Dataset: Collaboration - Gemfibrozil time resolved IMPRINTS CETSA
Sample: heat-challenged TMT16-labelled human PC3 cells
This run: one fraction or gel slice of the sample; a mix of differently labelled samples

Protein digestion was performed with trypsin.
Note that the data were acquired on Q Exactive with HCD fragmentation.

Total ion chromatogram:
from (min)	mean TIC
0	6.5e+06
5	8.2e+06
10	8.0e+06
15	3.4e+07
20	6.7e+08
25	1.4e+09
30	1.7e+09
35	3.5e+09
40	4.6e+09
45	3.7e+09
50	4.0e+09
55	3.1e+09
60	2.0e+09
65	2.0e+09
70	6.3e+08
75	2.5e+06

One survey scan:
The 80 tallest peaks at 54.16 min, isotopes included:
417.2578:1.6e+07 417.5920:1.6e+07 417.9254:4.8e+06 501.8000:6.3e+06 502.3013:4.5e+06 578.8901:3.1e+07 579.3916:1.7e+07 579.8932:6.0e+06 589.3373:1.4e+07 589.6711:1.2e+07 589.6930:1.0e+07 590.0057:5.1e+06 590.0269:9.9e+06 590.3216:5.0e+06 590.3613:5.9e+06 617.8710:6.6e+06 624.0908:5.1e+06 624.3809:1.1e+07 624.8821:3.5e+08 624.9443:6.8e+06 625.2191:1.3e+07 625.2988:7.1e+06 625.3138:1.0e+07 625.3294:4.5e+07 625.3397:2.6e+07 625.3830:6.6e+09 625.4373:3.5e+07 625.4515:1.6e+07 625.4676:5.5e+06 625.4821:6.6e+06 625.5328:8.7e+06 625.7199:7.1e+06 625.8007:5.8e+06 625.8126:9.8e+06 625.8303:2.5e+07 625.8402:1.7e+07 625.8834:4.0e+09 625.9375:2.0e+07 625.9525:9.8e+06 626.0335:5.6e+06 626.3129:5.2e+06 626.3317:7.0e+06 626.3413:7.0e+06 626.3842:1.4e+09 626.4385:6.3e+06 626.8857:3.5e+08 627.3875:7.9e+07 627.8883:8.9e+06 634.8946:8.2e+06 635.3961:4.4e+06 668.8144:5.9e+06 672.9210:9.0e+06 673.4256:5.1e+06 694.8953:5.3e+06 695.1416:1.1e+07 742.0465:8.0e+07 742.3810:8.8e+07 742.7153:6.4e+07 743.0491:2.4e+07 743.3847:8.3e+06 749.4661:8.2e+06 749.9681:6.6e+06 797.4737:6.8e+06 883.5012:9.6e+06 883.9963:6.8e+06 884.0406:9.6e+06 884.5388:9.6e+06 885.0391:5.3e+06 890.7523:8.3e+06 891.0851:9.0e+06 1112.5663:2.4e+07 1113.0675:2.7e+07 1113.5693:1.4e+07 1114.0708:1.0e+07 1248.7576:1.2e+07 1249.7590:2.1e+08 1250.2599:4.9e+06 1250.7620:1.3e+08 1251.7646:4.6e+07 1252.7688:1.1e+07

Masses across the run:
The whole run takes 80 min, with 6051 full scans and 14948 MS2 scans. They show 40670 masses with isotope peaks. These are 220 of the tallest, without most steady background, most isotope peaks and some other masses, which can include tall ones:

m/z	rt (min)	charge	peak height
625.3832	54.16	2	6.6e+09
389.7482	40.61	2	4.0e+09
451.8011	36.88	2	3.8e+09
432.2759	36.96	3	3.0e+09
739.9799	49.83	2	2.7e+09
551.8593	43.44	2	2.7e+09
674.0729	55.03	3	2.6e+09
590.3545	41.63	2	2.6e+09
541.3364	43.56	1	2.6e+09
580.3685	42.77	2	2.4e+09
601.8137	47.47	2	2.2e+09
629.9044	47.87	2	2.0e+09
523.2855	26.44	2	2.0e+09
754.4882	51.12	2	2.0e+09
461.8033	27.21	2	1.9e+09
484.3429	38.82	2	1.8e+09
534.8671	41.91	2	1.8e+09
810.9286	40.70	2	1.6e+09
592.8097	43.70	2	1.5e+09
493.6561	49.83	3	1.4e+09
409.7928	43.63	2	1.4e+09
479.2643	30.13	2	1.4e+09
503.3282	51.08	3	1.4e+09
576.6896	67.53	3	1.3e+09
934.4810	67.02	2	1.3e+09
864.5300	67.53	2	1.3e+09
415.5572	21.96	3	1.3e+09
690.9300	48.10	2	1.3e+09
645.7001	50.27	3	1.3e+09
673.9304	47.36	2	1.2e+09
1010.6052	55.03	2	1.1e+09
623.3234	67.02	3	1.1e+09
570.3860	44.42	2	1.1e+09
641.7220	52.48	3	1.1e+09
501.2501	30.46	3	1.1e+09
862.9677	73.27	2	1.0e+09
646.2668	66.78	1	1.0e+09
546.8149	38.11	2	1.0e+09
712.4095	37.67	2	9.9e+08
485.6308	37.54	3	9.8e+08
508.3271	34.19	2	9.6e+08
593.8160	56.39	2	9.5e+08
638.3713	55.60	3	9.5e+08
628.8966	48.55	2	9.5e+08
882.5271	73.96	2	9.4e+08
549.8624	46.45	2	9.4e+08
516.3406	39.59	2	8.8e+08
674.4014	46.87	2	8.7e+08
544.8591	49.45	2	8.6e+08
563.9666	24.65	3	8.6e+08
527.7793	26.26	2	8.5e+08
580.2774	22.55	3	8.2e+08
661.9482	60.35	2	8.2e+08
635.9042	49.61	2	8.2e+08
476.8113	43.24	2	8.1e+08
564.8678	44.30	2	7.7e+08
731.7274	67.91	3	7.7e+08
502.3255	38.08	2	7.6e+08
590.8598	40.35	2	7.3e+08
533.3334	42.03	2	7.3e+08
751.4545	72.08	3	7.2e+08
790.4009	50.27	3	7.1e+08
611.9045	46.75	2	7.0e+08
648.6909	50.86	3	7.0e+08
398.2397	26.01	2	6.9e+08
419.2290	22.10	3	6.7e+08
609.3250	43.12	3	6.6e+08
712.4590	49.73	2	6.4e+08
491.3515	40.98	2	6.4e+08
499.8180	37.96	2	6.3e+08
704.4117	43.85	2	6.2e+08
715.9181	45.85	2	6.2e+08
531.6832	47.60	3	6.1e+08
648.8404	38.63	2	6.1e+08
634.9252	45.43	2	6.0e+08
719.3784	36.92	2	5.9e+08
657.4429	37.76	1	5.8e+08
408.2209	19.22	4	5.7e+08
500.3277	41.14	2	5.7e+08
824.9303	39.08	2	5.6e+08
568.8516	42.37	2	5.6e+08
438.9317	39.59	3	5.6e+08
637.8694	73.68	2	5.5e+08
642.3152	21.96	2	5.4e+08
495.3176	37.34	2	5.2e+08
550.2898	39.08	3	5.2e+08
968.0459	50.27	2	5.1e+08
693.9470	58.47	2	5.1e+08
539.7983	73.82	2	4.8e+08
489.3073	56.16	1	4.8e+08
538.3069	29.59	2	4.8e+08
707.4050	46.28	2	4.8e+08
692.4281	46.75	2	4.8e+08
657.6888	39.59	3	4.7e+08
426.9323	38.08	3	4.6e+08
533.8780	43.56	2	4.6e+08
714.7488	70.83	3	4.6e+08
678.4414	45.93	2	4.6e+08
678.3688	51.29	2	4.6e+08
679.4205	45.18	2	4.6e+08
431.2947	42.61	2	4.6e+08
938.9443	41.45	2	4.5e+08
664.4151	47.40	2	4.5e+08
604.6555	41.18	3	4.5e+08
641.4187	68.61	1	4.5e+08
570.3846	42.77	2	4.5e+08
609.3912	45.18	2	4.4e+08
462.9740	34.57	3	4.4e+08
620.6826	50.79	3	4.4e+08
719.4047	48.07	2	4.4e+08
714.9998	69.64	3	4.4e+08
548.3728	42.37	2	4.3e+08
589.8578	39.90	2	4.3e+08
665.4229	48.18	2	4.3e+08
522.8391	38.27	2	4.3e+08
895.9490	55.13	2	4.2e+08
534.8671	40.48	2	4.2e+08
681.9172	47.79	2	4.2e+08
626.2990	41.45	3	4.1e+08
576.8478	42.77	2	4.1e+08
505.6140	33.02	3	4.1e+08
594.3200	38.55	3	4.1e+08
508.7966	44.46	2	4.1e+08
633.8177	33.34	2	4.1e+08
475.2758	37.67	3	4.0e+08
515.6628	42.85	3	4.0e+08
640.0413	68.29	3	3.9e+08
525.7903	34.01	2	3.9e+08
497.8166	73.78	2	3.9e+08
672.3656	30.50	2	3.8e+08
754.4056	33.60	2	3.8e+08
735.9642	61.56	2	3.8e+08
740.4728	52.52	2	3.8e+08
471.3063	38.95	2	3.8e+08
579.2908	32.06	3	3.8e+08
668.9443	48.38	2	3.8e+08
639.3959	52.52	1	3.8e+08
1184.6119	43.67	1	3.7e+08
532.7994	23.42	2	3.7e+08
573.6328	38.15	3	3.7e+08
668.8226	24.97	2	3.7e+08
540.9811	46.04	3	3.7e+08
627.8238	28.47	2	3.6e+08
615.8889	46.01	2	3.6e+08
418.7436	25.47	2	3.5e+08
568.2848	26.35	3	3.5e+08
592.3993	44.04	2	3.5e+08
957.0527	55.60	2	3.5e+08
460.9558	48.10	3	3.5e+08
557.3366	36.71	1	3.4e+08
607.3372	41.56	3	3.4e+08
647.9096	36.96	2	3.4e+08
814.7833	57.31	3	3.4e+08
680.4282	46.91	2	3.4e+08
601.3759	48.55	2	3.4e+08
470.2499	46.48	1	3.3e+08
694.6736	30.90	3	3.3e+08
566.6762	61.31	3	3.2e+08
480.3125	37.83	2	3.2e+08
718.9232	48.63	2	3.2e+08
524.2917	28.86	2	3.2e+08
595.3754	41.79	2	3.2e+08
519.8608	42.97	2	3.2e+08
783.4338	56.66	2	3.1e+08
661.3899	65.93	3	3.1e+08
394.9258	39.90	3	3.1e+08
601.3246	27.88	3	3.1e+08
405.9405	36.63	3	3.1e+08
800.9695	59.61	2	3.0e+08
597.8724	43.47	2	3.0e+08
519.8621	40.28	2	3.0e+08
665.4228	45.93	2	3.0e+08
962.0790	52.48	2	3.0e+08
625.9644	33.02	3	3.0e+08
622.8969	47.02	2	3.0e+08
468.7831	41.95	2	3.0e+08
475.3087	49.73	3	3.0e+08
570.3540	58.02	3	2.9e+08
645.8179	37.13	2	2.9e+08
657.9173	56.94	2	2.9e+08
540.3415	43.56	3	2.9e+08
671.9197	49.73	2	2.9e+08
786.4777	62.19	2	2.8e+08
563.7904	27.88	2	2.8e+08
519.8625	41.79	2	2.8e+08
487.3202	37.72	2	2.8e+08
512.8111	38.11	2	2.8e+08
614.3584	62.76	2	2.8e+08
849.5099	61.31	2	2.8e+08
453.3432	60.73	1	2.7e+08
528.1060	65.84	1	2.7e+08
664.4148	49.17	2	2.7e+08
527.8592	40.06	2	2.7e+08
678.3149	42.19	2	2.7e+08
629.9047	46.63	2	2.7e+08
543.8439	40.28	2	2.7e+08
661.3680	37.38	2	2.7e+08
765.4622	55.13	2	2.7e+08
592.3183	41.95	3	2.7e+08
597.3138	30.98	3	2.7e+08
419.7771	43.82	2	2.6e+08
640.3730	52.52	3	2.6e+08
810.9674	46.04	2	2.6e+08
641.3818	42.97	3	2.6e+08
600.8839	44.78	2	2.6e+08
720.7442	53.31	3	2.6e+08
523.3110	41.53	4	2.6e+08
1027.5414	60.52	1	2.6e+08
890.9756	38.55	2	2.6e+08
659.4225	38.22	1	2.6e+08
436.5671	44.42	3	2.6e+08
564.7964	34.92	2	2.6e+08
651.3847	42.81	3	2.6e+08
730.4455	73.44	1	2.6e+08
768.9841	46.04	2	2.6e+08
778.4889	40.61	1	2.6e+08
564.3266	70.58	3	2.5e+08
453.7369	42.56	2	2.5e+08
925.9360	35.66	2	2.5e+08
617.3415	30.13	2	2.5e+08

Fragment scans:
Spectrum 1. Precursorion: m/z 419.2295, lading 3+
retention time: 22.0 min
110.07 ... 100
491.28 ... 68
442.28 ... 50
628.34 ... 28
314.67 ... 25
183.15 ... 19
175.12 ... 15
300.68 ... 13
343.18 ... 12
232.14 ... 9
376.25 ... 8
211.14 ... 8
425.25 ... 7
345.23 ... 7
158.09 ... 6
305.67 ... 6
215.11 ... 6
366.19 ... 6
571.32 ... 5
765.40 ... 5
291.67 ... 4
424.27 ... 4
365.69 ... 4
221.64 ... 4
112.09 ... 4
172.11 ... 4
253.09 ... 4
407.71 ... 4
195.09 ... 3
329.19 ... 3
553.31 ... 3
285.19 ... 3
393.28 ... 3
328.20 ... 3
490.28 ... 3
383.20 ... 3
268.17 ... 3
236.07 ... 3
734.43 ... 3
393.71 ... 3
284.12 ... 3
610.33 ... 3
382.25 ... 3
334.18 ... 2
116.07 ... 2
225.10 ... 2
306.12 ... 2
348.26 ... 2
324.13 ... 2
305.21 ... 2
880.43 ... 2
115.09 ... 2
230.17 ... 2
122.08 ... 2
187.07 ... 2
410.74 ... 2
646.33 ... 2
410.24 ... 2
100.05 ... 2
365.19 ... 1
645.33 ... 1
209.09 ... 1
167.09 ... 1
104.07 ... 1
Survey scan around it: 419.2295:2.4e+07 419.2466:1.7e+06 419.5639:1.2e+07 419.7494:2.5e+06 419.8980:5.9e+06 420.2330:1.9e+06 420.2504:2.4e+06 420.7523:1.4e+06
Best candidate: [+304.2071]-ADHGEPIGR
Chance of being right: 99%
Lower-ranked matches: -
Protein: Heat shock protein HSP 90-beta (HSP90AB1, P08238) (or a close relative)
Assignments: 175.12 y1 | 232.14 y2 | 345.23 y3 | 442.28 y4 | 221.64 y4 2+ | 571.32 y5 | 765.40 y7 | 383.20 y7 2+ | 880.43 y8 | 376.25 b1 | 491.28 b2 | 628.34 b3 | 314.67 b3 2+ | 343.18 b4 2+ | 407.71 b5 2+ | 158.09 y1-NH3 | 215.11 y2-NH3 | 328.20 y3-NH3 | 424.27 y4-H2O | 425.25 y4-NH3 | 553.31 y5-H2O | 610.33 b3-H2O | 305.67 b3-H2O 2+ | 334.18 b4-H2O 2+ | 348.26 a1 | 167.09 HG-CO internal | 183.15 PI-CO internal | 187.07 GE internal | 195.09 HG internal | 211.14 PI internal | 225.10 DH-CO internal | 253.09 DH internal | 268.17 PIG internal | 284.12 GEP internal | 306.12 HGE-H2O internal | 324.13 HGE internal | 110.07 imm(H) | 112.09 imm(R-NH3) | 305.21 tag ion

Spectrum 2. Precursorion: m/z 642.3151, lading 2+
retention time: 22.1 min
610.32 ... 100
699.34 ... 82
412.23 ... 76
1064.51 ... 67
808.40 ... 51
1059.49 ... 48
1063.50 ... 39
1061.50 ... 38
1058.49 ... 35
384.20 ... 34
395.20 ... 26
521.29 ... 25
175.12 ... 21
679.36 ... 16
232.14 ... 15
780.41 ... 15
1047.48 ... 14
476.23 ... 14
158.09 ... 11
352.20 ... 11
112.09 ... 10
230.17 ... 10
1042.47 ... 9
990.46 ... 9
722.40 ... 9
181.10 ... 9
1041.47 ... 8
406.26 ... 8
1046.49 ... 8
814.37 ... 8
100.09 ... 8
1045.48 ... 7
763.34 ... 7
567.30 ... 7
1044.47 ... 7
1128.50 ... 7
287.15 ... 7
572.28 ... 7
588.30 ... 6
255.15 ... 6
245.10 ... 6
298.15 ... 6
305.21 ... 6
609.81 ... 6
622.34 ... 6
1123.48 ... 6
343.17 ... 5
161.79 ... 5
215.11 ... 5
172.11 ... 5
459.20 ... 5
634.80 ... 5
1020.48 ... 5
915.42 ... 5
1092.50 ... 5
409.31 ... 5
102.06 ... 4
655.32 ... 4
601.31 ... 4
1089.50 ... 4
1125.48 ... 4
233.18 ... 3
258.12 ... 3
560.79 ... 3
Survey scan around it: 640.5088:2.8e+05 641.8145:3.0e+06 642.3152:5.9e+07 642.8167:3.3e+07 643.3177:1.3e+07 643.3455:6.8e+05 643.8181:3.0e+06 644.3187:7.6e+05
Best candidate: [+304.2071]-TDTGEPM[+15.9949]GR
Chance of being right: 99%
Lower-ranked matches: -
Protein: Heat shock protein HSP 90-alpha (HSP90AA1, P07900)
Assignments: 175.12 y1 | 232.14 y2 | 476.23 y4 | 763.34 y7 | 406.26 b1 | 521.29 b2 | 622.34 b3 | 679.36 b4 | 808.40 b5 | 158.09 y1-NH3 | 215.11 y2-NH3 | 412.23 y4-CH4SO | 459.20 y4-NH3 | 699.34 y7-CH4SO | 814.37 y8-CH4SO | 780.41 a5 | 610.32 prec-CH4SO 2+ | 102.06 imm(E) | 112.09 imm(R-NH3) | 305.21 tag ion

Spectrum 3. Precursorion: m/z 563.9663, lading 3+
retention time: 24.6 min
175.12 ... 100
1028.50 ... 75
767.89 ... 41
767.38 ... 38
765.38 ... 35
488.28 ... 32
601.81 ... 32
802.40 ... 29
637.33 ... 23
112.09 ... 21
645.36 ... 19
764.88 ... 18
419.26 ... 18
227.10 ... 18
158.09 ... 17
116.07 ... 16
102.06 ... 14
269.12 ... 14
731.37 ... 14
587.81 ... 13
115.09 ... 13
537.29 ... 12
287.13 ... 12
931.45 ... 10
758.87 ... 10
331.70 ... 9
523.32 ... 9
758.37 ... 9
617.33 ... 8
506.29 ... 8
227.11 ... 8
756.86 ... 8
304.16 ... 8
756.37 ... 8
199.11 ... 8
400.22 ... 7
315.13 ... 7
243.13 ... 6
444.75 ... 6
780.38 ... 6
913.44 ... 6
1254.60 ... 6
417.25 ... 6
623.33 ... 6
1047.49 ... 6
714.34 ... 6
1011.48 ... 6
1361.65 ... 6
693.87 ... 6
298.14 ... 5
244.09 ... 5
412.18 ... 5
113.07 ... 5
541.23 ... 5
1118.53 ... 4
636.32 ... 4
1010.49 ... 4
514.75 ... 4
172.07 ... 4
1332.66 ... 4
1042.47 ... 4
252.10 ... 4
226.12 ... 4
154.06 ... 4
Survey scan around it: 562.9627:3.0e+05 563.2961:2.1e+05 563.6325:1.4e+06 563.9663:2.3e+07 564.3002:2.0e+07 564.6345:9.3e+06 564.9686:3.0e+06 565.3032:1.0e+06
Best candidate: [+304.2071]-NSRPEANEALER
Chance of being right: 99%
Lower-ranked matches: -
Protein: Chloride intracellular channel protein 4 (CLIC4, Q9Y696)
Assignments: 175.12 y1 | 304.16 y2 | 417.25 y3 | 488.28 y4 | 617.33 y5 | 731.37 y6 | 802.40 y7 | 931.45 y8 | 1028.50 y9 | 514.75 y9 2+ | 636.32 y11 2+ | 419.26 b1 | 506.29 b2 | 331.70 b3 2+ | 444.75 b5 2+ | 537.29 b7 2+ | 601.81 b8 2+ | 637.33 b9 2+ | 693.87 b10 2+ | 158.09 y1-NH3 | 287.13 y2-NH3 | 400.22 y3-NH3 | 714.34 y6-NH3 | 913.44 y8-H2O | 1010.49 y9-H2O | 1011.48 y9-NH3 | 1254.60 y11-NH3 | 645.36 b3-NH3 | 199.11 PE-CO internal | 227.10 PE internal | 243.13 LE internal | 244.09 NE internal | 298.14 PEA internal | 315.13 EAN internal | 412.18 PEAN internal | 541.23 PEANE internal | 102.06 imm(E) | 112.09 imm(R-NH3)

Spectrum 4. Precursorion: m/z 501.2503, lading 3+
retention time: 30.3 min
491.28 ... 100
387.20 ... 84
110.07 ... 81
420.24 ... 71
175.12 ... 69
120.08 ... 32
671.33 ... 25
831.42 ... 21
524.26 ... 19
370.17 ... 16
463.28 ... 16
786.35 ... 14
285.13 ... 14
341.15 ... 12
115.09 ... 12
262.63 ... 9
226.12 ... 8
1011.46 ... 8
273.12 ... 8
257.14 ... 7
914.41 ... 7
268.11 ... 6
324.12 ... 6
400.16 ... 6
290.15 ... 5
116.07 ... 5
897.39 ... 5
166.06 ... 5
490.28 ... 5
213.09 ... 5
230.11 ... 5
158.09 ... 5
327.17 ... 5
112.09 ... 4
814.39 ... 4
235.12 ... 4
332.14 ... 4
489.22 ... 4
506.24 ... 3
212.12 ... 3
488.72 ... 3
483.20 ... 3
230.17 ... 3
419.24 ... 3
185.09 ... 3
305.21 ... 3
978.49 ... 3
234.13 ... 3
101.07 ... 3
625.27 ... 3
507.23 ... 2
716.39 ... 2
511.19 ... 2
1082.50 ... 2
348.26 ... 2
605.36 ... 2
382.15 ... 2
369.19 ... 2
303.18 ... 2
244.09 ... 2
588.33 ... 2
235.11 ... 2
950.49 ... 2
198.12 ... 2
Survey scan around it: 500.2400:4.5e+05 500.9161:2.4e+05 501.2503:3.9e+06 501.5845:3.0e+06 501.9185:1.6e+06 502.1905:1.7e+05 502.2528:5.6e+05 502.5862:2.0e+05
Best candidate: [+304.2071]-DAPQDFHPDR
Chance of being right: 99%
Lower-ranked matches: -
Protein: Filamin-A (FLNA, P21333)
Assignments: 175.12 y1 | 290.15 y2 | 387.20 y3 | 524.26 y4 | 262.63 y4 2+ | 671.33 y5 | 786.35 y6 | 914.41 y7 | 1011.46 y8 | 1082.50 y9 | 420.24 b1 | 491.28 b2 | 588.33 b3 | 716.39 b4 | 831.42 b5 | 978.49 b6 | 158.09 y1-NH3 | 273.12 y2-NH3 | 369.19 y3-H2O | 370.17 y3-NH3 | 507.23 y4-NH3 | 897.39 y7-NH3 | 814.39 b5-NH3 | 463.28 a2 | 950.49 a6 | 185.09 PD-CO internal | 198.12 PQ-CO internal | 213.09 PD internal | 226.12 PQ internal | 235.12 HP internal | 244.09 QD internal | 257.14 FH-CO internal | 285.13 FH internal | 341.15 PQD internal | 400.16 DFH internal | 625.27 PQDFH internal | 101.07 imm(Q) | 110.07 imm(H) | 112.09 imm(R-NH3) | 120.08 imm(F) | 305.21 tag ion

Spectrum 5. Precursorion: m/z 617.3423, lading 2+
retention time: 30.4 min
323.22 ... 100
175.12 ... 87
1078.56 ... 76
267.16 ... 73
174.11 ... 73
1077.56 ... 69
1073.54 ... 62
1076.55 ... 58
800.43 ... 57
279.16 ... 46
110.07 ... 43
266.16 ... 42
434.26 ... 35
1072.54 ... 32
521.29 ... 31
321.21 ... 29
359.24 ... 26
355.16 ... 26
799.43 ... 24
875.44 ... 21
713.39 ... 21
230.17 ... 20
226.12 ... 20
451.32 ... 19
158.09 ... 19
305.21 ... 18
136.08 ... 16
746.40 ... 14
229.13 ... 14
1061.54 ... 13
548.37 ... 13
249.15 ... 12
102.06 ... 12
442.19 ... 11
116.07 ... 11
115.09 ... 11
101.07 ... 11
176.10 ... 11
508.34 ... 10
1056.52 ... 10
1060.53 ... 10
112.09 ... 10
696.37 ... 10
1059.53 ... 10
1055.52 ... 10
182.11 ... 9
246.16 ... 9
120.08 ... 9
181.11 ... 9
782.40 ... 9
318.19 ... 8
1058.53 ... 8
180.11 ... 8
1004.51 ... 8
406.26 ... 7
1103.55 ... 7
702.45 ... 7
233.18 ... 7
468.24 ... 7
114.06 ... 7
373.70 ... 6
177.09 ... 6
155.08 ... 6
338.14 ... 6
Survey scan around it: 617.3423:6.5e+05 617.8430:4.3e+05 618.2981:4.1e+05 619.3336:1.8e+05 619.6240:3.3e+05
Best candidate: [+304.2071]-ESPQEIAR
Chance of being right: 99%
Lower-ranked matches: -
Protein: Sorbitol dehydrogenase (SORD, Q00796)
Assignments: 175.12 y1 | 246.16 y2 | 359.24 y3 | 713.39 y6 | 800.43 y7 | 434.26 b1 | 521.29 b2 | 746.40 b4 | 875.44 b5 | 158.09 y1-NH3 | 229.13 y2-NH3 | 696.37 y6-NH3 | 406.26 a1 | 355.16 PQE internal | 442.19 SPQE internal | 468.24 PQEI internal | 101.07 imm(Q) | 102.06 imm(E) | 112.09 imm(R-NH3) | 305.21 tag ion

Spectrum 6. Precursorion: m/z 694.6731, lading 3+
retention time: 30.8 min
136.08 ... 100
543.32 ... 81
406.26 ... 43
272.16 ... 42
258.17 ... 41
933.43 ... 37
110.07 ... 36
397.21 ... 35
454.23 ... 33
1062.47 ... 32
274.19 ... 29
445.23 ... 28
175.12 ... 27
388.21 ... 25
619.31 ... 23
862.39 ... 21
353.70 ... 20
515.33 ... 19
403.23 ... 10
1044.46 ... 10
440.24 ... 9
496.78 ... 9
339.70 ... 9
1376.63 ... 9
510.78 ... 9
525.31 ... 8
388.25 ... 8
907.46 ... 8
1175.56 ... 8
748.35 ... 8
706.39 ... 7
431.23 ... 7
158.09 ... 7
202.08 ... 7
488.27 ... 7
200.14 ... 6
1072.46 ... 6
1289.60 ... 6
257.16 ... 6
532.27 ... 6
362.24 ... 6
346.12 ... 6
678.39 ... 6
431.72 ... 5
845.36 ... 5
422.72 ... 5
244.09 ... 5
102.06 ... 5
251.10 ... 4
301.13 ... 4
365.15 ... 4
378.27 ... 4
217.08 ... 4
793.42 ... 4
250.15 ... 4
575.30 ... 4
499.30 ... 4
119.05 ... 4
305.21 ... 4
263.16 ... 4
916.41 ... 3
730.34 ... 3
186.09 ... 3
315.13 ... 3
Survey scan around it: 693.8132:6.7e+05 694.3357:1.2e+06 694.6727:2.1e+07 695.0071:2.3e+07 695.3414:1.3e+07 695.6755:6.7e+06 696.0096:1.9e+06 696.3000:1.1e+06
Best candidate: [+304.2071]-THYSNIEANESEEVR
Chance of being right: 99%
Lower-ranked matches: -
Protein: Calpain small subunit 1 (CAPNS1, P04632)
Assignments: 175.12 y1 | 274.19 y2 | 403.23 y3 | 532.27 y4 | 619.31 y5 | 748.35 y6 | 862.39 y7 | 933.43 y8 | 1062.47 y9 | 1175.56 y10 | 1289.60 y11 | 1376.63 y12 | 406.26 b1 | 543.32 b2 | 272.16 b2 2+ | 706.39 b3 | 353.70 b3 2+ | 793.42 b4 | 397.21 b4 2+ | 907.46 b5 | 454.23 b5 2+ | 510.78 b6 2+ | 575.30 b7 2+ | 158.09 y1-NH3 | 257.16 y2-NH3 | 730.34 y6-H2O | 845.36 y7-NH3 | 916.41 y8-NH3 | 1044.46 y9-H2O | 525.31 b2-H2O | 263.16 b2-H2O 2+ | 388.21 b4-H2O 2+ | 445.23 b5-H2O 2+ | 378.27 a1 | 515.33 a2 | 678.39 a3 | 186.09 AN internal | 202.08 SN internal | 217.08 ES internal | 244.09 NE internal | 251.10 YS internal | 301.13 HY internal | 315.13 EAN internal | 346.12 ESE internal | 365.15 YSN internal | 102.06 imm(E) | 110.07 imm(H) | 136.08 imm(Y) | 305.21 tag ion

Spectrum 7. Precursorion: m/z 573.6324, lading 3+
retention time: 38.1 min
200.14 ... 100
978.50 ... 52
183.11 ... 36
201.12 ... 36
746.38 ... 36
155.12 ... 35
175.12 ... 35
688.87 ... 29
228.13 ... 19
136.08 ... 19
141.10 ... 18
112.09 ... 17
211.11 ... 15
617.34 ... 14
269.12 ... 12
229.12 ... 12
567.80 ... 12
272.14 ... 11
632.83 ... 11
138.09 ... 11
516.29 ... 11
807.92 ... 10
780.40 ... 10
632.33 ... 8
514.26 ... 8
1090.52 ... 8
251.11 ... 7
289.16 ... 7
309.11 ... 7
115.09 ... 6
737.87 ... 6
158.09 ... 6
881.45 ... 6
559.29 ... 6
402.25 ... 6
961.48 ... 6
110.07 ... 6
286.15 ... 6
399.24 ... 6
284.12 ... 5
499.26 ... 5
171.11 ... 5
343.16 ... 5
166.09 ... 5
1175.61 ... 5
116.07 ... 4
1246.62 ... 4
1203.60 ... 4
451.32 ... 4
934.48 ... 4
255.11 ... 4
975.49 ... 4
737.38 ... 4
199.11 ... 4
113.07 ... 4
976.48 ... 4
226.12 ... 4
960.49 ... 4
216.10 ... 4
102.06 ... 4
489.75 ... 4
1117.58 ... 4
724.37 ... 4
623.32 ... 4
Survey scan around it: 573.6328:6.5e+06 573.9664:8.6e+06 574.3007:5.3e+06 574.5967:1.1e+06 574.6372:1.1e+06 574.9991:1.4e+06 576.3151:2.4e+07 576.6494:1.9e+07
Best candidate: NLDIERPTYTNLNR
Chance of being right: 99%
Lower-ranked matches: -
Protein: Tubulin alpha-1B chain (TUBA1B, P68363) (or a close relative)
Assignments: 175.12 y1 | 289.16 y2 | 402.25 y3 | 516.29 y4 | 617.34 y5 | 780.40 y6 | 881.45 y7 | 978.50 y8 | 489.75 y8 2+ | 567.80 y9 2+ | 632.33 y10 2+ | 688.87 y11 2+ | 746.38 y12 2+ | 228.13 b2 | 343.16 b3 | 1203.60 b10 | 158.09 y1-NH3 | 272.14 y2-NH3 | 499.26 y4-NH3 | 960.49 y8-H2O | 961.48 y8-NH3 | 1117.58 y9-NH3 | 559.29 y9-NH3 2+ | 1246.62 y10-NH3 | 623.32 y10-H2O 2+ | 737.38 y12-H2O 2+ | 737.87 y12-NH3 2+ | 211.11 b2-NH3 | 724.37 b6-NH3 | 200.14 a2 | 1175.61 a10 | 171.11 PT-CO internal | 199.11 PT internal | 201.12 LD-CO internal | 216.10 TN internal | 229.12 LD internal | 286.15 ER internal | 399.24 IER internal | 514.26 DIER internal | 102.06 imm(E) | 112.09 imm(R-NH3) | 136.08 imm(Y) | 632.83 y10 2+ isotope

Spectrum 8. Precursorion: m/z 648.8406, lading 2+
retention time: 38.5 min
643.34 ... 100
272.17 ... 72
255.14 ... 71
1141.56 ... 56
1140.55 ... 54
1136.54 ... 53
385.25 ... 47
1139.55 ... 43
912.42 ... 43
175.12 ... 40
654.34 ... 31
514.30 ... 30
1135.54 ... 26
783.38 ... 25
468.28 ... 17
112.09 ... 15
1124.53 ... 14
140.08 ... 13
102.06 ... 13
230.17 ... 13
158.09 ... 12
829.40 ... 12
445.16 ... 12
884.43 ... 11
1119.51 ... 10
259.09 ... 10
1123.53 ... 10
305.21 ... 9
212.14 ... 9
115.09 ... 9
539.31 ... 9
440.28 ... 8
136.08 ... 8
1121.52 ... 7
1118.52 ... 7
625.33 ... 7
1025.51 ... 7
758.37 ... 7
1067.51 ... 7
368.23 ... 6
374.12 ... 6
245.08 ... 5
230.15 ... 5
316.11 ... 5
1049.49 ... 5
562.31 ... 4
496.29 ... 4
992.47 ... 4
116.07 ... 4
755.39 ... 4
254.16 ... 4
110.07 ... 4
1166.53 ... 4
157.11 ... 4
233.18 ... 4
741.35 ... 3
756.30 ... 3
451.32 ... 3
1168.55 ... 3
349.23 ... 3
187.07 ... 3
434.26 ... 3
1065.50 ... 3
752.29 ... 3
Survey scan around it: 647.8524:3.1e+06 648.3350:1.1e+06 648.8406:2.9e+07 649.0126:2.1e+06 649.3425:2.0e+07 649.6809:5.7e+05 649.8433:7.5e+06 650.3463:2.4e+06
Best candidate: [+304.2071]-YADEEIPR
Chance of being right: 99%
Lower-ranked matches: -
Protein: Filamin-B (FLNB, O75369)
Assignments: 175.12 y1 | 272.17 y2 | 385.25 y3 | 514.30 y4 | 643.34 y5 | 758.37 y6 | 829.40 y7 | 468.28 b1 | 539.31 b2 | 654.34 b3 | 783.38 b4 | 912.42 b5 | 1025.51 b6 | 157.11 y1-H2O | 158.09 y1-NH3 | 254.16 y2-H2O | 255.14 y2-NH3 | 368.23 y3-NH3 | 496.29 y4-H2O | 625.33 y5-H2O | 741.35 y6-NH3 | 440.28 a1 | 755.39 a4 | 884.43 a5 | 187.07 AD internal | 245.08 DE internal | 259.09 EE internal | 316.11 ADE internal | 374.12 DEE internal | 445.16 ADEE internal | 102.06 imm(E) | 112.09 imm(R-NH3) | 136.08 imm(Y) | 305.21 tag ion

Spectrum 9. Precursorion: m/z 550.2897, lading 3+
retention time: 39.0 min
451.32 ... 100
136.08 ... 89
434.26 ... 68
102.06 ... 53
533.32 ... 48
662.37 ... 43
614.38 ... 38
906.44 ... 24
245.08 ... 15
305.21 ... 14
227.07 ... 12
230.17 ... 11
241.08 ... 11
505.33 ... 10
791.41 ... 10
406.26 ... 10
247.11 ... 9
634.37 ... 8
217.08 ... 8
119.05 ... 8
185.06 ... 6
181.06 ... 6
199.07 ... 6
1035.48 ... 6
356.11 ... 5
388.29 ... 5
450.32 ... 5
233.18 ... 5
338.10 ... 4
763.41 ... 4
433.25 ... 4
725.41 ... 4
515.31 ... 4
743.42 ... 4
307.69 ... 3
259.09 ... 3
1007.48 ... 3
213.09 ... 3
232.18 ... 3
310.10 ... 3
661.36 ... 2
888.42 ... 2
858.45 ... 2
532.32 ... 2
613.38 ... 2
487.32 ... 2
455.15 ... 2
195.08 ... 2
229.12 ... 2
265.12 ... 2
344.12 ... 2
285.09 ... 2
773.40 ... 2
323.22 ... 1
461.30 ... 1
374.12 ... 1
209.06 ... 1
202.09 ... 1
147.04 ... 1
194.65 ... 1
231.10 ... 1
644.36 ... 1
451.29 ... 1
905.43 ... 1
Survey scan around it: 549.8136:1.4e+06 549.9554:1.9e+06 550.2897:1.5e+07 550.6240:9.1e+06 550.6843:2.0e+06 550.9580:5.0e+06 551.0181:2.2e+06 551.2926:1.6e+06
Best candidate: [+304.2071]-EVEEDEYK[+304.2071]
Chance of being right: 99%
Lower-ranked matches: -
Protein: Endoplasmin (HSP90B1, P14625)
Assignments: 451.32 y1 | 614.38 y2 | 307.69 y2 2+ | 743.42 y3 | 858.45 y4 | 434.26 b1 | 533.32 b2 | 662.37 b3 | 791.41 b4 | 906.44 b5 | 1035.48 b6 | 725.41 y3-H2O | 515.31 b2-H2O | 644.36 b3-H2O | 773.40 b4-H2O | 888.42 b5-H2O | 406.26 a1 | 505.33 a2 | 634.37 a3 | 763.41 a4 | 1007.48 a6 | 217.08 ED-CO internal | 227.07 ED-H2O internal | 229.12 VE internal | 231.10 EE-CO internal | 241.08 EE-H2O internal | 245.08 ED internal | 259.09 EE internal | 356.11 EED-H2O internal | 374.12 EED internal | 102.06 imm(E) | 136.08 imm(Y) | 305.21 tag ion

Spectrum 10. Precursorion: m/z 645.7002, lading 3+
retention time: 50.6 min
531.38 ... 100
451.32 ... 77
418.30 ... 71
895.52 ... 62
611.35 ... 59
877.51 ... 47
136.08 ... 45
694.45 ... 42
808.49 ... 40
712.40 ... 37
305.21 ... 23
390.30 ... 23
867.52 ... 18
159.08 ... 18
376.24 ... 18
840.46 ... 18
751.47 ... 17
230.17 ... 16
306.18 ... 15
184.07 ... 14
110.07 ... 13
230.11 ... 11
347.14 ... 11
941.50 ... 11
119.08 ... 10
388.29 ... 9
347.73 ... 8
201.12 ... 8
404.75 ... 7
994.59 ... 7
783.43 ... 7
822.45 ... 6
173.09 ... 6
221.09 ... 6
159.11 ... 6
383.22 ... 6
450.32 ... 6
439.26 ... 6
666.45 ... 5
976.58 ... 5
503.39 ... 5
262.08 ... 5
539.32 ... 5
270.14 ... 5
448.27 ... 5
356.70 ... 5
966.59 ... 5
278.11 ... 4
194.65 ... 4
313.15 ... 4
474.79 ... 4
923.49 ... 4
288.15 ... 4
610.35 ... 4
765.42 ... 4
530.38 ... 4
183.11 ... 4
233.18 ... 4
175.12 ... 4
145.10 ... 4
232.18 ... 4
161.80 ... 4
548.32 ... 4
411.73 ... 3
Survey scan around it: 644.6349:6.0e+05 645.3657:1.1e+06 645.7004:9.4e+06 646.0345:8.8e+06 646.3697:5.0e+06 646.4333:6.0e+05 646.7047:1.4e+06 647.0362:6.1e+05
Best candidate: [+304.2071]-IIYGGSVTGATC[+57.0215]K[+304.2071]
Chance of being right: 99%
Lower-ranked matches: -
Protein: Triosephosphate isomerase (TPI1, P60174)
Assignments: 451.32 y1 | 611.35 y2 | 306.18 y2 2+ | 712.40 y3 | 356.70 y3 2+ | 783.43 y4 | 840.46 y5 | 941.50 y6 | 418.30 b1 | 531.38 b2 | 694.45 b3 | 751.47 b4 | 808.49 b5 | 895.52 b6 | 994.59 b7 | 765.42 y4-H2O | 383.22 y4-H2O 2+ | 822.45 y5-H2O | 411.73 y5-H2O 2+ | 923.49 y6-H2O | 877.51 b6-H2O | 976.58 b7-H2O | 390.30 a1 | 503.39 a2 | 666.45 a3 | 867.52 a6 | 966.59 a7 | 145.10 AT-CO internal | 159.08 TG internal | 173.09 AT internal | 183.11 VT-H2O internal | 201.12 VT internal | 221.09 YG internal | 230.11 TGA internal | 262.08 TC[+57.0215] internal | 270.14 SVT-H2O internal | 278.11 YGG internal | 288.15 SVT internal | 136.08 imm(Y) | 305.21 tag ion

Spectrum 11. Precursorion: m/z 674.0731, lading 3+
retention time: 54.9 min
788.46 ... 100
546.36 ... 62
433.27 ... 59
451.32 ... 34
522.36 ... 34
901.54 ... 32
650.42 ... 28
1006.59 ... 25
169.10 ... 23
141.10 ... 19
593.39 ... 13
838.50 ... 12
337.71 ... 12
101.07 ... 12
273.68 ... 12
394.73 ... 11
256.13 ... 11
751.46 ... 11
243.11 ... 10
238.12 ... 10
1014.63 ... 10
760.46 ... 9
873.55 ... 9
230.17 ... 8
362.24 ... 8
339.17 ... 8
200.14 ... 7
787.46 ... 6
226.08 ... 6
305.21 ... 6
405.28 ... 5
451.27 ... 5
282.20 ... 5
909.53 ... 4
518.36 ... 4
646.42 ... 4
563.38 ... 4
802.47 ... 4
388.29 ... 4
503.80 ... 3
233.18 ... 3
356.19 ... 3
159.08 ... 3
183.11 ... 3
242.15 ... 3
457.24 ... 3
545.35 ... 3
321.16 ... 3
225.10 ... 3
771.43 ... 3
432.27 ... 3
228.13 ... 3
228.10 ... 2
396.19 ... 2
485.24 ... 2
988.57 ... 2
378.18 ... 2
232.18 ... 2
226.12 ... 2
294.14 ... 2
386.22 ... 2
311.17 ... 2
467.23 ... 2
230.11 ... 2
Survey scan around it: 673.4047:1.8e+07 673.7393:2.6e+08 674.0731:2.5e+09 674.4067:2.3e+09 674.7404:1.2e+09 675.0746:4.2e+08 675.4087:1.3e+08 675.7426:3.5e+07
Best candidate: [+304.2071]-GALQNIIPASTGAAK[+304.2071]
Chance of being right: 99%
Lower-ranked matches: -
Protein: Glyceraldehyde-3-phosphate dehydrogenase (GAPDH, P04406)
Assignments: 451.32 y1 | 522.36 y2 | 593.39 y3 | 650.42 y4 | 751.46 y5 | 838.50 y6 | 909.53 y7 | 1006.59 y8 | 503.80 y8 2+ | 362.24 b1 | 433.27 b2 | 546.36 b3 | 788.46 b5 | 901.54 b6 | 1014.63 b7 | 988.57 y8-H2O | 771.43 b5-NH3 | 405.28 a2 | 518.36 a3 | 760.46 a5 | 873.55 a6 | 141.10 PA-CO internal | 159.08 AS internal | 169.10 PA internal | 200.14 NI-CO internal | 228.13 NI internal | 230.11 TGA internal | 238.12 PAS-H2O internal | 242.15 LQ internal | 243.11 QN internal | 256.13 PAS internal | 356.19 LQN internal | 485.24 PASTGA internal | 101.07 imm(Q) | 305.21 tag ion

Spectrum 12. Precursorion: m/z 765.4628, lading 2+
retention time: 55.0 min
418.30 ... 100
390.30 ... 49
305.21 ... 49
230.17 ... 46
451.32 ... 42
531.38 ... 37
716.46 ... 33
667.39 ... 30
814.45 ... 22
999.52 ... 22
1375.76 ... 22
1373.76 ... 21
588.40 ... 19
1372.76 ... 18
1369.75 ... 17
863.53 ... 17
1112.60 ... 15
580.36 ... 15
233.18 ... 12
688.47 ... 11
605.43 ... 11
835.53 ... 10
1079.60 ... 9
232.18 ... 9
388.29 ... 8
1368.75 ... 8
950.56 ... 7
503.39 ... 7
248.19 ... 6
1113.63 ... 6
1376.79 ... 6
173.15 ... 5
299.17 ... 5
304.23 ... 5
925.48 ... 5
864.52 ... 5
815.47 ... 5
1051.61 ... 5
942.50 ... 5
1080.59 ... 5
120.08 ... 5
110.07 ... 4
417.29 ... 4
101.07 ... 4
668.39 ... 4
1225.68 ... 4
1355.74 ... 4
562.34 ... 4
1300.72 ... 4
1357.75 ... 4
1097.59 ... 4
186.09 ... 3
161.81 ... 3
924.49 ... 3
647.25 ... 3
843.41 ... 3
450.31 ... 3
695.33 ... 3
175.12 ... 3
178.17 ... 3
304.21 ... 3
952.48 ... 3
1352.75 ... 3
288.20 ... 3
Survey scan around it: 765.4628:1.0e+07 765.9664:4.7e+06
Best candidate: [+304.2071]-LLGQFSEK[+304.2071]
Chance of being right: 99%
Lower-ranked matches: -
Protein: Biliverdin reductase A (BLVRA, P53004)
Assignments: 451.32 y1 | 580.36 y2 | 667.39 y3 | 418.30 b1 | 531.38 b2 | 588.40 b3 | 716.46 b4 | 863.53 b5 | 950.56 b6 | 1079.60 b7 | 390.30 a1 | 503.39 a2 | 688.47 a4 | 835.53 a5 | 1051.61 a7 | 186.09 GQ internal | 299.17 LGQ internal | 101.07 imm(Q) | 120.08 imm(F) | 305.21 tag ion

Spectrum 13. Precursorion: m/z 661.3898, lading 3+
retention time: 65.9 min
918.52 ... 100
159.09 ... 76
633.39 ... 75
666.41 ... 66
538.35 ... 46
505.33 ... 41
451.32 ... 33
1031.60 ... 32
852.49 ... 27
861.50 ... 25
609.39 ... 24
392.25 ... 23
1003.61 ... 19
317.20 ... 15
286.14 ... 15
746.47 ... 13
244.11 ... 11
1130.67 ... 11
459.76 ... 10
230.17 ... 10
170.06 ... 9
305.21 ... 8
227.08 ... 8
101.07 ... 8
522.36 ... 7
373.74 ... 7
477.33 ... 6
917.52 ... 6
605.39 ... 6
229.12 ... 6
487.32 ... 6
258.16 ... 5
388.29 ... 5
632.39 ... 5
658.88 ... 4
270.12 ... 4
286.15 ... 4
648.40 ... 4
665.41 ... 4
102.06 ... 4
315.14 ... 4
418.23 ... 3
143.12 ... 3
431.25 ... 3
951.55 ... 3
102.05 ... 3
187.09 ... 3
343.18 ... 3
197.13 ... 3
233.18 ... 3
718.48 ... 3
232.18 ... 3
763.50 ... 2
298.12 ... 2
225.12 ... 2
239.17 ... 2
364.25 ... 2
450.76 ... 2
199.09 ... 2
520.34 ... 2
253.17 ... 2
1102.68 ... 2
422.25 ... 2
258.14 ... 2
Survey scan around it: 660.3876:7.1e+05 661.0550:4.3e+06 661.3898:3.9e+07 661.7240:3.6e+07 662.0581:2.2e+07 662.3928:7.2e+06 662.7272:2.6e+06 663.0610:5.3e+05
Best candidate: [+304.2071]-SIQLDGLVWGASK[+304.2071]
Chance of being right: 99%
Lower-ranked matches: -
Protein: Elongation factor 1-delta (EEF1D, P29692)
Assignments: 451.32 y1 | 538.35 y2 | 609.39 y3 | 666.41 y4 | 852.49 y5 | 951.55 y6 | 392.25 b1 | 505.33 b2 | 633.39 b3 | 746.47 b4 | 861.50 b5 | 918.52 b6 | 1031.60 b7 | 1130.67 b8 | 520.34 y2-H2O | 648.40 y4-H2O | 418.23 y5-NH3 2+ | 487.32 b2-H2O | 364.25 a1 | 477.33 a2 | 605.39 a3 | 718.48 a4 | 1003.61 a7 | 1102.68 a8 | 229.12 LD internal | 244.11 WG internal | 258.16 VW-CO internal | 286.14 LDG internal | 286.15 VW internal | 315.14 WGA internal | 343.18 VWG internal | 101.07 imm(Q) | 159.09 imm(W) | 305.21 tag ion

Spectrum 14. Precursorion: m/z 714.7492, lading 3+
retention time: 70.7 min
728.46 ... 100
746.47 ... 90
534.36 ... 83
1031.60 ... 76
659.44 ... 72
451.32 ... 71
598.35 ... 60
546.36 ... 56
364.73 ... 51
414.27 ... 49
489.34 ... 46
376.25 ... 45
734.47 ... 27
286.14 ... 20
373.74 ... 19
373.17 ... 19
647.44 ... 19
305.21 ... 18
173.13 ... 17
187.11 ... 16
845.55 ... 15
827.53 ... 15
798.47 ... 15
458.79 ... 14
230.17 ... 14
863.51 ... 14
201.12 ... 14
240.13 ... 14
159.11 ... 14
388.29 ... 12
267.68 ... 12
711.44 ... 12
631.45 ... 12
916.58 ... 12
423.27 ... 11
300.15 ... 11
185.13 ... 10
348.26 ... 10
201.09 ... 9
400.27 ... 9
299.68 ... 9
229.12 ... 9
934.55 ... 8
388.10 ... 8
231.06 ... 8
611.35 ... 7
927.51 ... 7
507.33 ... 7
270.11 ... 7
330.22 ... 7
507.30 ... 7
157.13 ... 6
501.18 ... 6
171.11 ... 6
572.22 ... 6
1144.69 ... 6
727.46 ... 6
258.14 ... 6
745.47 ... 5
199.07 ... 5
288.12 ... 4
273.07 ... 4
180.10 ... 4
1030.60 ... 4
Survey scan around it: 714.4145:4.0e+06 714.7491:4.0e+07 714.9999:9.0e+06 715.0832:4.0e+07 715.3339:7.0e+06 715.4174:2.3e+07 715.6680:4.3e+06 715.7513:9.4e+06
Best candidate: [+304.2071]-AIGLSVADLAESIM[+15.9949]K[+304.2071]
Chance of being right: 99%
Lower-ranked matches: -
Protein: L-lactate dehydrogenase A chain (LDHA, P00338)
Assignments: 451.32 y1 | 598.35 y2 | 299.68 y2 2+ | 711.44 y3 | 798.47 y4 | 927.51 y5 | 376.25 b1 | 489.34 b2 | 546.36 b3 | 659.44 b4 | 746.47 b5 | 845.55 b6 | 916.58 b7 | 1031.60 b8 | 1144.69 b9 | 534.36 y2-CH4SO | 267.68 y2-CH4SO 2+ | 647.44 y3-CH4SO | 734.47 y4-CH4SO | 863.51 y5-CH4SO | 934.55 y6-CH4SO | 728.46 b5-H2O | 827.53 b6-H2O | 348.26 a1 | 631.45 a4 | 157.13 LA-CO internal | 159.11 SV-CO internal | 171.11 IG internal | 173.13 LS-CO internal | 185.13 LA internal | 187.11 SV internal | 201.09 AE internal | 201.12 LS internal | 229.12 DL internal | 240.13 GLS-H2O internal | 258.14 GLS internal | 270.11 AES-H2O internal | 286.14 VAD internal | 288.12 AES internal | 300.15 ADL internal | 373.17 SVAD internal | 305.21 tag ion

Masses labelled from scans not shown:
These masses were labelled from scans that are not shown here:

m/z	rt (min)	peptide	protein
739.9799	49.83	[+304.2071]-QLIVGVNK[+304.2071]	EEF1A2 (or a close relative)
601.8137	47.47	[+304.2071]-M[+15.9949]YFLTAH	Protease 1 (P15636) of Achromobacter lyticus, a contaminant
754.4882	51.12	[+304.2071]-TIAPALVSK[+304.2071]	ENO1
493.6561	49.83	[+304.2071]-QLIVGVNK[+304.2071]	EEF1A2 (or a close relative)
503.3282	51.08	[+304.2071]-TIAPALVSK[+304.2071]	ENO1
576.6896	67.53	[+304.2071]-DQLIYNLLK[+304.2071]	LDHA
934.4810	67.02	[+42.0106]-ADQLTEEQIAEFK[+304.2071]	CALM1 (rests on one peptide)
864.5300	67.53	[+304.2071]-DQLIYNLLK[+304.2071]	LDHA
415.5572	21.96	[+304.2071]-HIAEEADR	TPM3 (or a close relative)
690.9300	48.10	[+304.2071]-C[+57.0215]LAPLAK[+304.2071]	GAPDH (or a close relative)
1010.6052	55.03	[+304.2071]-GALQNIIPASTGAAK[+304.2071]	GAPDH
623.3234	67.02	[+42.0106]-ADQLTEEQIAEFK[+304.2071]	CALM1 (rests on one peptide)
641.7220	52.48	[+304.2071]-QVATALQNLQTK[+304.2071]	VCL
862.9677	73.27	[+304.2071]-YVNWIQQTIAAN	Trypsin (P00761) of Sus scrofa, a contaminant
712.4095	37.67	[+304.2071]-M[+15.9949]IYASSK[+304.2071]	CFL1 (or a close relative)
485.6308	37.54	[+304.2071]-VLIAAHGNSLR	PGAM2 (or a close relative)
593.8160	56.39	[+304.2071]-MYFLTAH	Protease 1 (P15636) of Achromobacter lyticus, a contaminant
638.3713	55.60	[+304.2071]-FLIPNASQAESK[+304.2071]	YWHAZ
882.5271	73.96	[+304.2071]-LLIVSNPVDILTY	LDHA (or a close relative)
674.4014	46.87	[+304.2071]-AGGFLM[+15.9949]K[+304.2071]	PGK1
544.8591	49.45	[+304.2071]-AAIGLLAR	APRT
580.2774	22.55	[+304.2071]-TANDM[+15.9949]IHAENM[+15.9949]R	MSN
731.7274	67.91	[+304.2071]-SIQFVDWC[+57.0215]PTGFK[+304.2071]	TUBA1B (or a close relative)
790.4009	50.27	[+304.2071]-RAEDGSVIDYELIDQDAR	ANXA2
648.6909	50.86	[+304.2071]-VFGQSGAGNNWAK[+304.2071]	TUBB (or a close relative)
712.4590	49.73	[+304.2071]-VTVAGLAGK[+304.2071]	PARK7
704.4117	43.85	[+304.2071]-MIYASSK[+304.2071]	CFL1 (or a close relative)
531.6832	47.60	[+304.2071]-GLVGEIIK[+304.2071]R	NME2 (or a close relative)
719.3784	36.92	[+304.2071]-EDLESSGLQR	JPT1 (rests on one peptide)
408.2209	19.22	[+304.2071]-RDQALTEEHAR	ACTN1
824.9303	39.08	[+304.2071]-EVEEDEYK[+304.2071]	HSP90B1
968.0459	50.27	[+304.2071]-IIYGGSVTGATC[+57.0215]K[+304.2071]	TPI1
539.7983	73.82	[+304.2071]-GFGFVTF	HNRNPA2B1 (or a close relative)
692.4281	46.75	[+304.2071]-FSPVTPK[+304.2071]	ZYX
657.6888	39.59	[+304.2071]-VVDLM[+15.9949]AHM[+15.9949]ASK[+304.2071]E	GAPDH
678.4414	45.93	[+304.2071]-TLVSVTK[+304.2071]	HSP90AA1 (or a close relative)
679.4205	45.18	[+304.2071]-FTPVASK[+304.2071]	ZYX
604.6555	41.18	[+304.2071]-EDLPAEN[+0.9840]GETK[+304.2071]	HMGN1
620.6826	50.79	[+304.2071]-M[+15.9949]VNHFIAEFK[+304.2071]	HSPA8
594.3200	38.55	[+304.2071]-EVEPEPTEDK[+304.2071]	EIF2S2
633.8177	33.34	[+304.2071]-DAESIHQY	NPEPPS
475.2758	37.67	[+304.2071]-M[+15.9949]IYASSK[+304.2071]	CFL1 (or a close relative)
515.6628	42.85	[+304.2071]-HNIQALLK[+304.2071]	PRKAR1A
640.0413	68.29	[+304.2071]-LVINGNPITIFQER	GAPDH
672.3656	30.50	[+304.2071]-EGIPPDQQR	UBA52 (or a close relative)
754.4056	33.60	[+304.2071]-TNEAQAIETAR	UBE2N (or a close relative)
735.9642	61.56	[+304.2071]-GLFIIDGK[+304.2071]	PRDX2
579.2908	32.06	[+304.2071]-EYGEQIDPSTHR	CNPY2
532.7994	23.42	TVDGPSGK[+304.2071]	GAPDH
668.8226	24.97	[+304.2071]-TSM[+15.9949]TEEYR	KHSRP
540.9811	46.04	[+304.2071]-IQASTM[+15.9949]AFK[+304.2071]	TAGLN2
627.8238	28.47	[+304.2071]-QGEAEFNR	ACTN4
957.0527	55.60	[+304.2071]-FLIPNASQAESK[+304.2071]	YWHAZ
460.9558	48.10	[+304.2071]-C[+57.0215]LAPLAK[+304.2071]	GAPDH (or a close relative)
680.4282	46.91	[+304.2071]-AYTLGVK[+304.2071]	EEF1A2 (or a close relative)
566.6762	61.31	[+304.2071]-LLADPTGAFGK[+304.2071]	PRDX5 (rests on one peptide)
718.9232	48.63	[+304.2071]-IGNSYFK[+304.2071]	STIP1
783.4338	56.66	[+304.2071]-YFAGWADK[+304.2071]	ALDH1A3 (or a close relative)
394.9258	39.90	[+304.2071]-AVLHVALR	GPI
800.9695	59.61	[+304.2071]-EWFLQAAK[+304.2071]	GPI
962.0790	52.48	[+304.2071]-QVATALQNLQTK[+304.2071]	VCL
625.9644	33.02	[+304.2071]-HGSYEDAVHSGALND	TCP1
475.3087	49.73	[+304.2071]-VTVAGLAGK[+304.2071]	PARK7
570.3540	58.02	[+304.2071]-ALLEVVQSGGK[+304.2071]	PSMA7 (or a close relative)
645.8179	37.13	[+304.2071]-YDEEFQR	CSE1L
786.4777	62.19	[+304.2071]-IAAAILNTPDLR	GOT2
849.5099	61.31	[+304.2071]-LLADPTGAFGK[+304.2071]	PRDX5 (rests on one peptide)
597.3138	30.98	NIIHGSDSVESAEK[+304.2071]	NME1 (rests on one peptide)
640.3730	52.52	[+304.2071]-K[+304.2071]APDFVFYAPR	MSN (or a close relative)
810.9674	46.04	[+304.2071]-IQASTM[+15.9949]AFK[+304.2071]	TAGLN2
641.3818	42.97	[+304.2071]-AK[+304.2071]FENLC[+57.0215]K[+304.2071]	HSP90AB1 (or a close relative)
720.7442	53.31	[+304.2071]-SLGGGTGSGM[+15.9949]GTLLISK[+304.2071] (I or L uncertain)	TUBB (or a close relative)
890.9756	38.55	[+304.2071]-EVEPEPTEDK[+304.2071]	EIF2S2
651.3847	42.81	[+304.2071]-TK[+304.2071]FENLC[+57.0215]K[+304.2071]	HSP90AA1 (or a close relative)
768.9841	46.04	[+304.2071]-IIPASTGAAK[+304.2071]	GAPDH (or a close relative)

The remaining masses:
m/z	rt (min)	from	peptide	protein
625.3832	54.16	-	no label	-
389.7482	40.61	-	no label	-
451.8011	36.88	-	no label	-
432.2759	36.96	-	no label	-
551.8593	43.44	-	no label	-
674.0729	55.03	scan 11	[+304.2071]-GALQNIIPASTGAAK[+304.2071]	GAPDH
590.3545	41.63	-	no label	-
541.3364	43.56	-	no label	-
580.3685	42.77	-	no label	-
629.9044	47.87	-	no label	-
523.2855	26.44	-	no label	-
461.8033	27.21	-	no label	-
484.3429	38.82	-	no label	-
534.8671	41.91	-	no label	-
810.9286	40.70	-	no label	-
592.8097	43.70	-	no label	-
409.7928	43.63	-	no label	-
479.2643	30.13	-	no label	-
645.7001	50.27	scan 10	[+304.2071]-IIYGGSVTGATC[+57.0215]K[+304.2071]	TPI1
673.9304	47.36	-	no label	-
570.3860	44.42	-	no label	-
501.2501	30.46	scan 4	[+304.2071]-DAPQDFHPDR	FLNA
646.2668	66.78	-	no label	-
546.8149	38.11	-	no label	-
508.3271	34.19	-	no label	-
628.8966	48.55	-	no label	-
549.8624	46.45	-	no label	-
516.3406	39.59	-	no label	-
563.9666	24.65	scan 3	[+304.2071]-NSRPEANEALER	CLIC4
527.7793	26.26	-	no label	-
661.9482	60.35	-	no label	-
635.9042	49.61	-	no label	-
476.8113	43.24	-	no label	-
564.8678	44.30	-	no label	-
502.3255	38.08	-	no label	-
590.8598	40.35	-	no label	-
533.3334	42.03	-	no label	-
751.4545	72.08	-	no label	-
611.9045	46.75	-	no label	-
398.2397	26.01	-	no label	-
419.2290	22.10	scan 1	[+304.2071]-ADHGEPIGR	HSP90AB1 (or a close relative)
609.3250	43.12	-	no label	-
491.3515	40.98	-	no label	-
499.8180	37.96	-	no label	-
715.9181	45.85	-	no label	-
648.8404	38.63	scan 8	[+304.2071]-YADEEIPR	FLNB
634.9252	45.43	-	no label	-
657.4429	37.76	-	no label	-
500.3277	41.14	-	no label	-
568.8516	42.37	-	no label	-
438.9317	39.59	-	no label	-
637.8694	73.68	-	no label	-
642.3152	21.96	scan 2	[+304.2071]-TDTGEPM[+15.9949]GR	HSP90AA1
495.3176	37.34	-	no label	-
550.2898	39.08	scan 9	[+304.2071]-EVEEDEYK[+304.2071]	HSP90B1
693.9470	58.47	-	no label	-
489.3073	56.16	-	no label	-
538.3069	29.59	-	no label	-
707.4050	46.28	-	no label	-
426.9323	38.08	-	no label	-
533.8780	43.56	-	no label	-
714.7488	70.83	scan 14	[+304.2071]-AIGLSVADLAESIM[+15.9949]K[+304.2071]	LDHA
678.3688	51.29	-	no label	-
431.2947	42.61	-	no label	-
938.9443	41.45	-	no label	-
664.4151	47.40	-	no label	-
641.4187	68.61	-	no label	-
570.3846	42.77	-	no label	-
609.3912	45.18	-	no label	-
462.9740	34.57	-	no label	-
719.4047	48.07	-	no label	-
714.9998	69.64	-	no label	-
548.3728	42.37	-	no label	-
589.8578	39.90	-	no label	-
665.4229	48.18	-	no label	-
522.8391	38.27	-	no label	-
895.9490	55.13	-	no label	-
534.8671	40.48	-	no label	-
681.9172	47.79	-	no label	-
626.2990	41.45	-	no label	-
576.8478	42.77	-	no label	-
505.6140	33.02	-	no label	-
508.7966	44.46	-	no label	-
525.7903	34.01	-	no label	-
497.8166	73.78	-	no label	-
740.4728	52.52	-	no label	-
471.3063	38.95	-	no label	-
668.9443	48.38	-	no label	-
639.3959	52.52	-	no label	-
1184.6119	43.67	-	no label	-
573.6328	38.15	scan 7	NLDIERPTYTNLNR	TUBA1B (or a close relative)
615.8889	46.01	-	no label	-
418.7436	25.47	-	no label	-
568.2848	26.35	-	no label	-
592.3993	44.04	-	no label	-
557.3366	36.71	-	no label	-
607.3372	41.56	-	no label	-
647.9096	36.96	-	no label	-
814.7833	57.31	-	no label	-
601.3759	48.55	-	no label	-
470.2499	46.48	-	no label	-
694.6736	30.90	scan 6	[+304.2071]-THYSNIEANESEEVR	CAPNS1
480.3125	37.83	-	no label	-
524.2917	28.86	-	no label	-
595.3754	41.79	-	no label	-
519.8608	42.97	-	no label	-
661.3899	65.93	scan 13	[+304.2071]-SIQLDGLVWGASK[+304.2071]	EEF1D
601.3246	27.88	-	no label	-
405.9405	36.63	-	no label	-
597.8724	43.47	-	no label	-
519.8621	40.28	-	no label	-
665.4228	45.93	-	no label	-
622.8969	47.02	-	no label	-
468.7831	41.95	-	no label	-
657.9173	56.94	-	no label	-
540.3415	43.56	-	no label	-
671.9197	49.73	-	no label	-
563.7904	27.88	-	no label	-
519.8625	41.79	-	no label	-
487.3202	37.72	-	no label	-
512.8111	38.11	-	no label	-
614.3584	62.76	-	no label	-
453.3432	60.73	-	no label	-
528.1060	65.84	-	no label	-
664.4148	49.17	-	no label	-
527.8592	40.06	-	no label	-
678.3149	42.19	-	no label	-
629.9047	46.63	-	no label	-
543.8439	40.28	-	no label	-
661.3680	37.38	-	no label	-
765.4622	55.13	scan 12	[+304.2071]-LLGQFSEK[+304.2071]	BLVRA
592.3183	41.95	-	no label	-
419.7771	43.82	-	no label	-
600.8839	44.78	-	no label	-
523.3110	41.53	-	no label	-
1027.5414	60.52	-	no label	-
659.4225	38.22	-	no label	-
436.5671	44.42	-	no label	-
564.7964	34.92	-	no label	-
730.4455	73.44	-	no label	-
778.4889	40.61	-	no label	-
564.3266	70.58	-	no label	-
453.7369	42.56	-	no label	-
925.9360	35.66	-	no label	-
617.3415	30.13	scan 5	[+304.2071]-ESPQEIAR	SORD

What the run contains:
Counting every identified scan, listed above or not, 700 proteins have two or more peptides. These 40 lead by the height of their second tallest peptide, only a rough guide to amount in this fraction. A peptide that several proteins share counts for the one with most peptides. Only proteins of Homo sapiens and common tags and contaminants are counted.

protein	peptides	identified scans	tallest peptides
Glyceraldehyde-3-phosphate dehydrogenase (GAPDH, P04406)	17	74	3.1e+09 2.6e+09 1.3e+09
Isoform 2 of Tropomyosin alpha-3 chain (TPM3, P06753-2) (or a close relative)	2	8	1.4e+09 1.3e+09
14-3-3 protein zeta/delta (YWHAZ, P63104)	6	29	1.0e+09 9.5e+08 1.2e+07
L-lactate dehydrogenase A chain (LDHA, P00338)	7	27	1.3e+09 9.4e+08 4.6e+08
Moesin (MSN, P26038)	12	25	1.3e+09 8.2e+08 2.6e+08
Tubulin beta chain (TUBB, P07437)	17	42	8.0e+08 7.0e+08 2.6e+08
Heat shock protein HSP 90-alpha (HSP90AA1, P07900)	11	27	5.4e+08 4.6e+08 2.6e+08
Zyxin (ZYX, Q15942)	6	11	4.8e+08 4.6e+08 5.1e+06
Tubulin alpha-1B chain (TUBA1B, P68363) (or a close relative)	13	49	7.7e+08 3.7e+08 2.6e+08
Elongation factor 1-alpha 2 (EEF1A2, Q05639)	14	26	2.7e+09 3.4e+08 2.5e+08
Glucose-6-phosphate isomerase (GPI, P06744)	9	18	3.1e+08 3.0e+08 2.2e+08
Heat shock protein HSP 90-beta (HSP90AB1, P08238)	8	17	6.7e+08 2.6e+08 1.5e+08
Annexin A2 (ANXA2, P07355)	9	14	7.1e+08 2.2e+08 6.4e+07
Protease 1 (P15636, Achromobacter lyticus), a common contaminant	16	55	2.2e+09 2.1e+08 1.6e+08
Heat shock cognate 71 kDa protein (HSPA8, P11142)	11	28	4.4e+08 2.1e+08 7.2e+07
Trypsin (P00761, Sus scrofa), a common contaminant	10	18	1.0e+09 2.1e+08 1.1e+08
Aspartate aminotransferase, mitochondrial (GOT2, P00505)	4	7	2.8e+08 2.0e+08 4.2e+07
Puromycin-sensitive aminopeptidase (NPEPPS, P55786)	7	18	4.1e+08 1.9e+08 5.4e+07
Parkinson disease protein 7 (PARK7, Q99497)	5	9	6.4e+08 1.9e+08 4.2e+07
Far upstream element-binding protein 2 (KHSRP, Q92945)	4	6	3.7e+08 1.9e+08 1.1e+07
Stress-induced-phosphoprotein 1 (STIP1, P31948)	8	17	3.2e+08 1.8e+08 1.8e+08
Alpha-enolase (ENO1, P06733)	8	15	2.0e+09 1.8e+08 2.8e+07
Ubiquitin-conjugating enzyme E2 N (UBE2N, P61088) (or a close relative)	3	5	3.8e+08 1.8e+08 3.3e+06
Myosin-9 (MYH9, P35579)	26	51	2.2e+08 1.7e+08 1.2e+08
Filamin-A (FLNA, P21333)	10	18	1.1e+09 1.7e+08 1.5e+08
Exportin-2 (CSE1L, P55060)	7	10	2.9e+08 1.7e+08 6.8e+07
Pyruvate kinase PKM (PKM, P14618)	19	39	1.3e+09 1.6e+08 1.5e+08
Vinculin (VCL, P18206)	11	27	1.1e+09 1.6e+08 7.4e+07
Non-histone chromosomal protein HMG-14 (HMGN1, P05114)	3	8	4.5e+08 1.6e+08 1.2e+07
cAMP-dependent protein kinase type I-alpha regulatory subunit (PRKAR1A, P10644)	3	5	4.0e+08 1.6e+08 3.5e+07
Actin, cytoplasmic 1 (ACTB, P60709)	8	15	2.4e+08 1.5e+08 8.8e+07
Cytoplasmic dynein 1 heavy chain 1 (DYNC1H1, Q14204)	29	44	2.0e+08 1.4e+08 1.0e+08
Filamin-B (FLNB, O75369)	18	26	6.1e+08 1.4e+08 1.3e+08
T-complex protein 1 subunit alpha (TCP1, P17987)	6	12	3.0e+08 1.4e+08 5.4e+07
Phosphoglycerate kinase 1 (PGK1, P00558)	15	27	8.7e+08 1.3e+08 1.2e+08
Glycogen phosphorylase, brain form (PYGB, P11216)	12	22	2.9e+08 1.3e+08 2.7e+07
Clathrin heavy chain 1 (CLTC, Q00610)	8	12	3.0e+08 1.3e+08 1.0e+08
Transitional endoplasmic reticulum ATPase (VCP, P55072)	5	10	2.1e+08 1.3e+08 4.8e+07
Serine hydroxymethyltransferase, mitochondrial (SHMT2, P34897)	4	7	1.5e+08 1.3e+08 7.9e+07
EF-hand domain-containing protein D2 (EFHD2, Q96C19)	2	2	1.9e+08 1.3e+08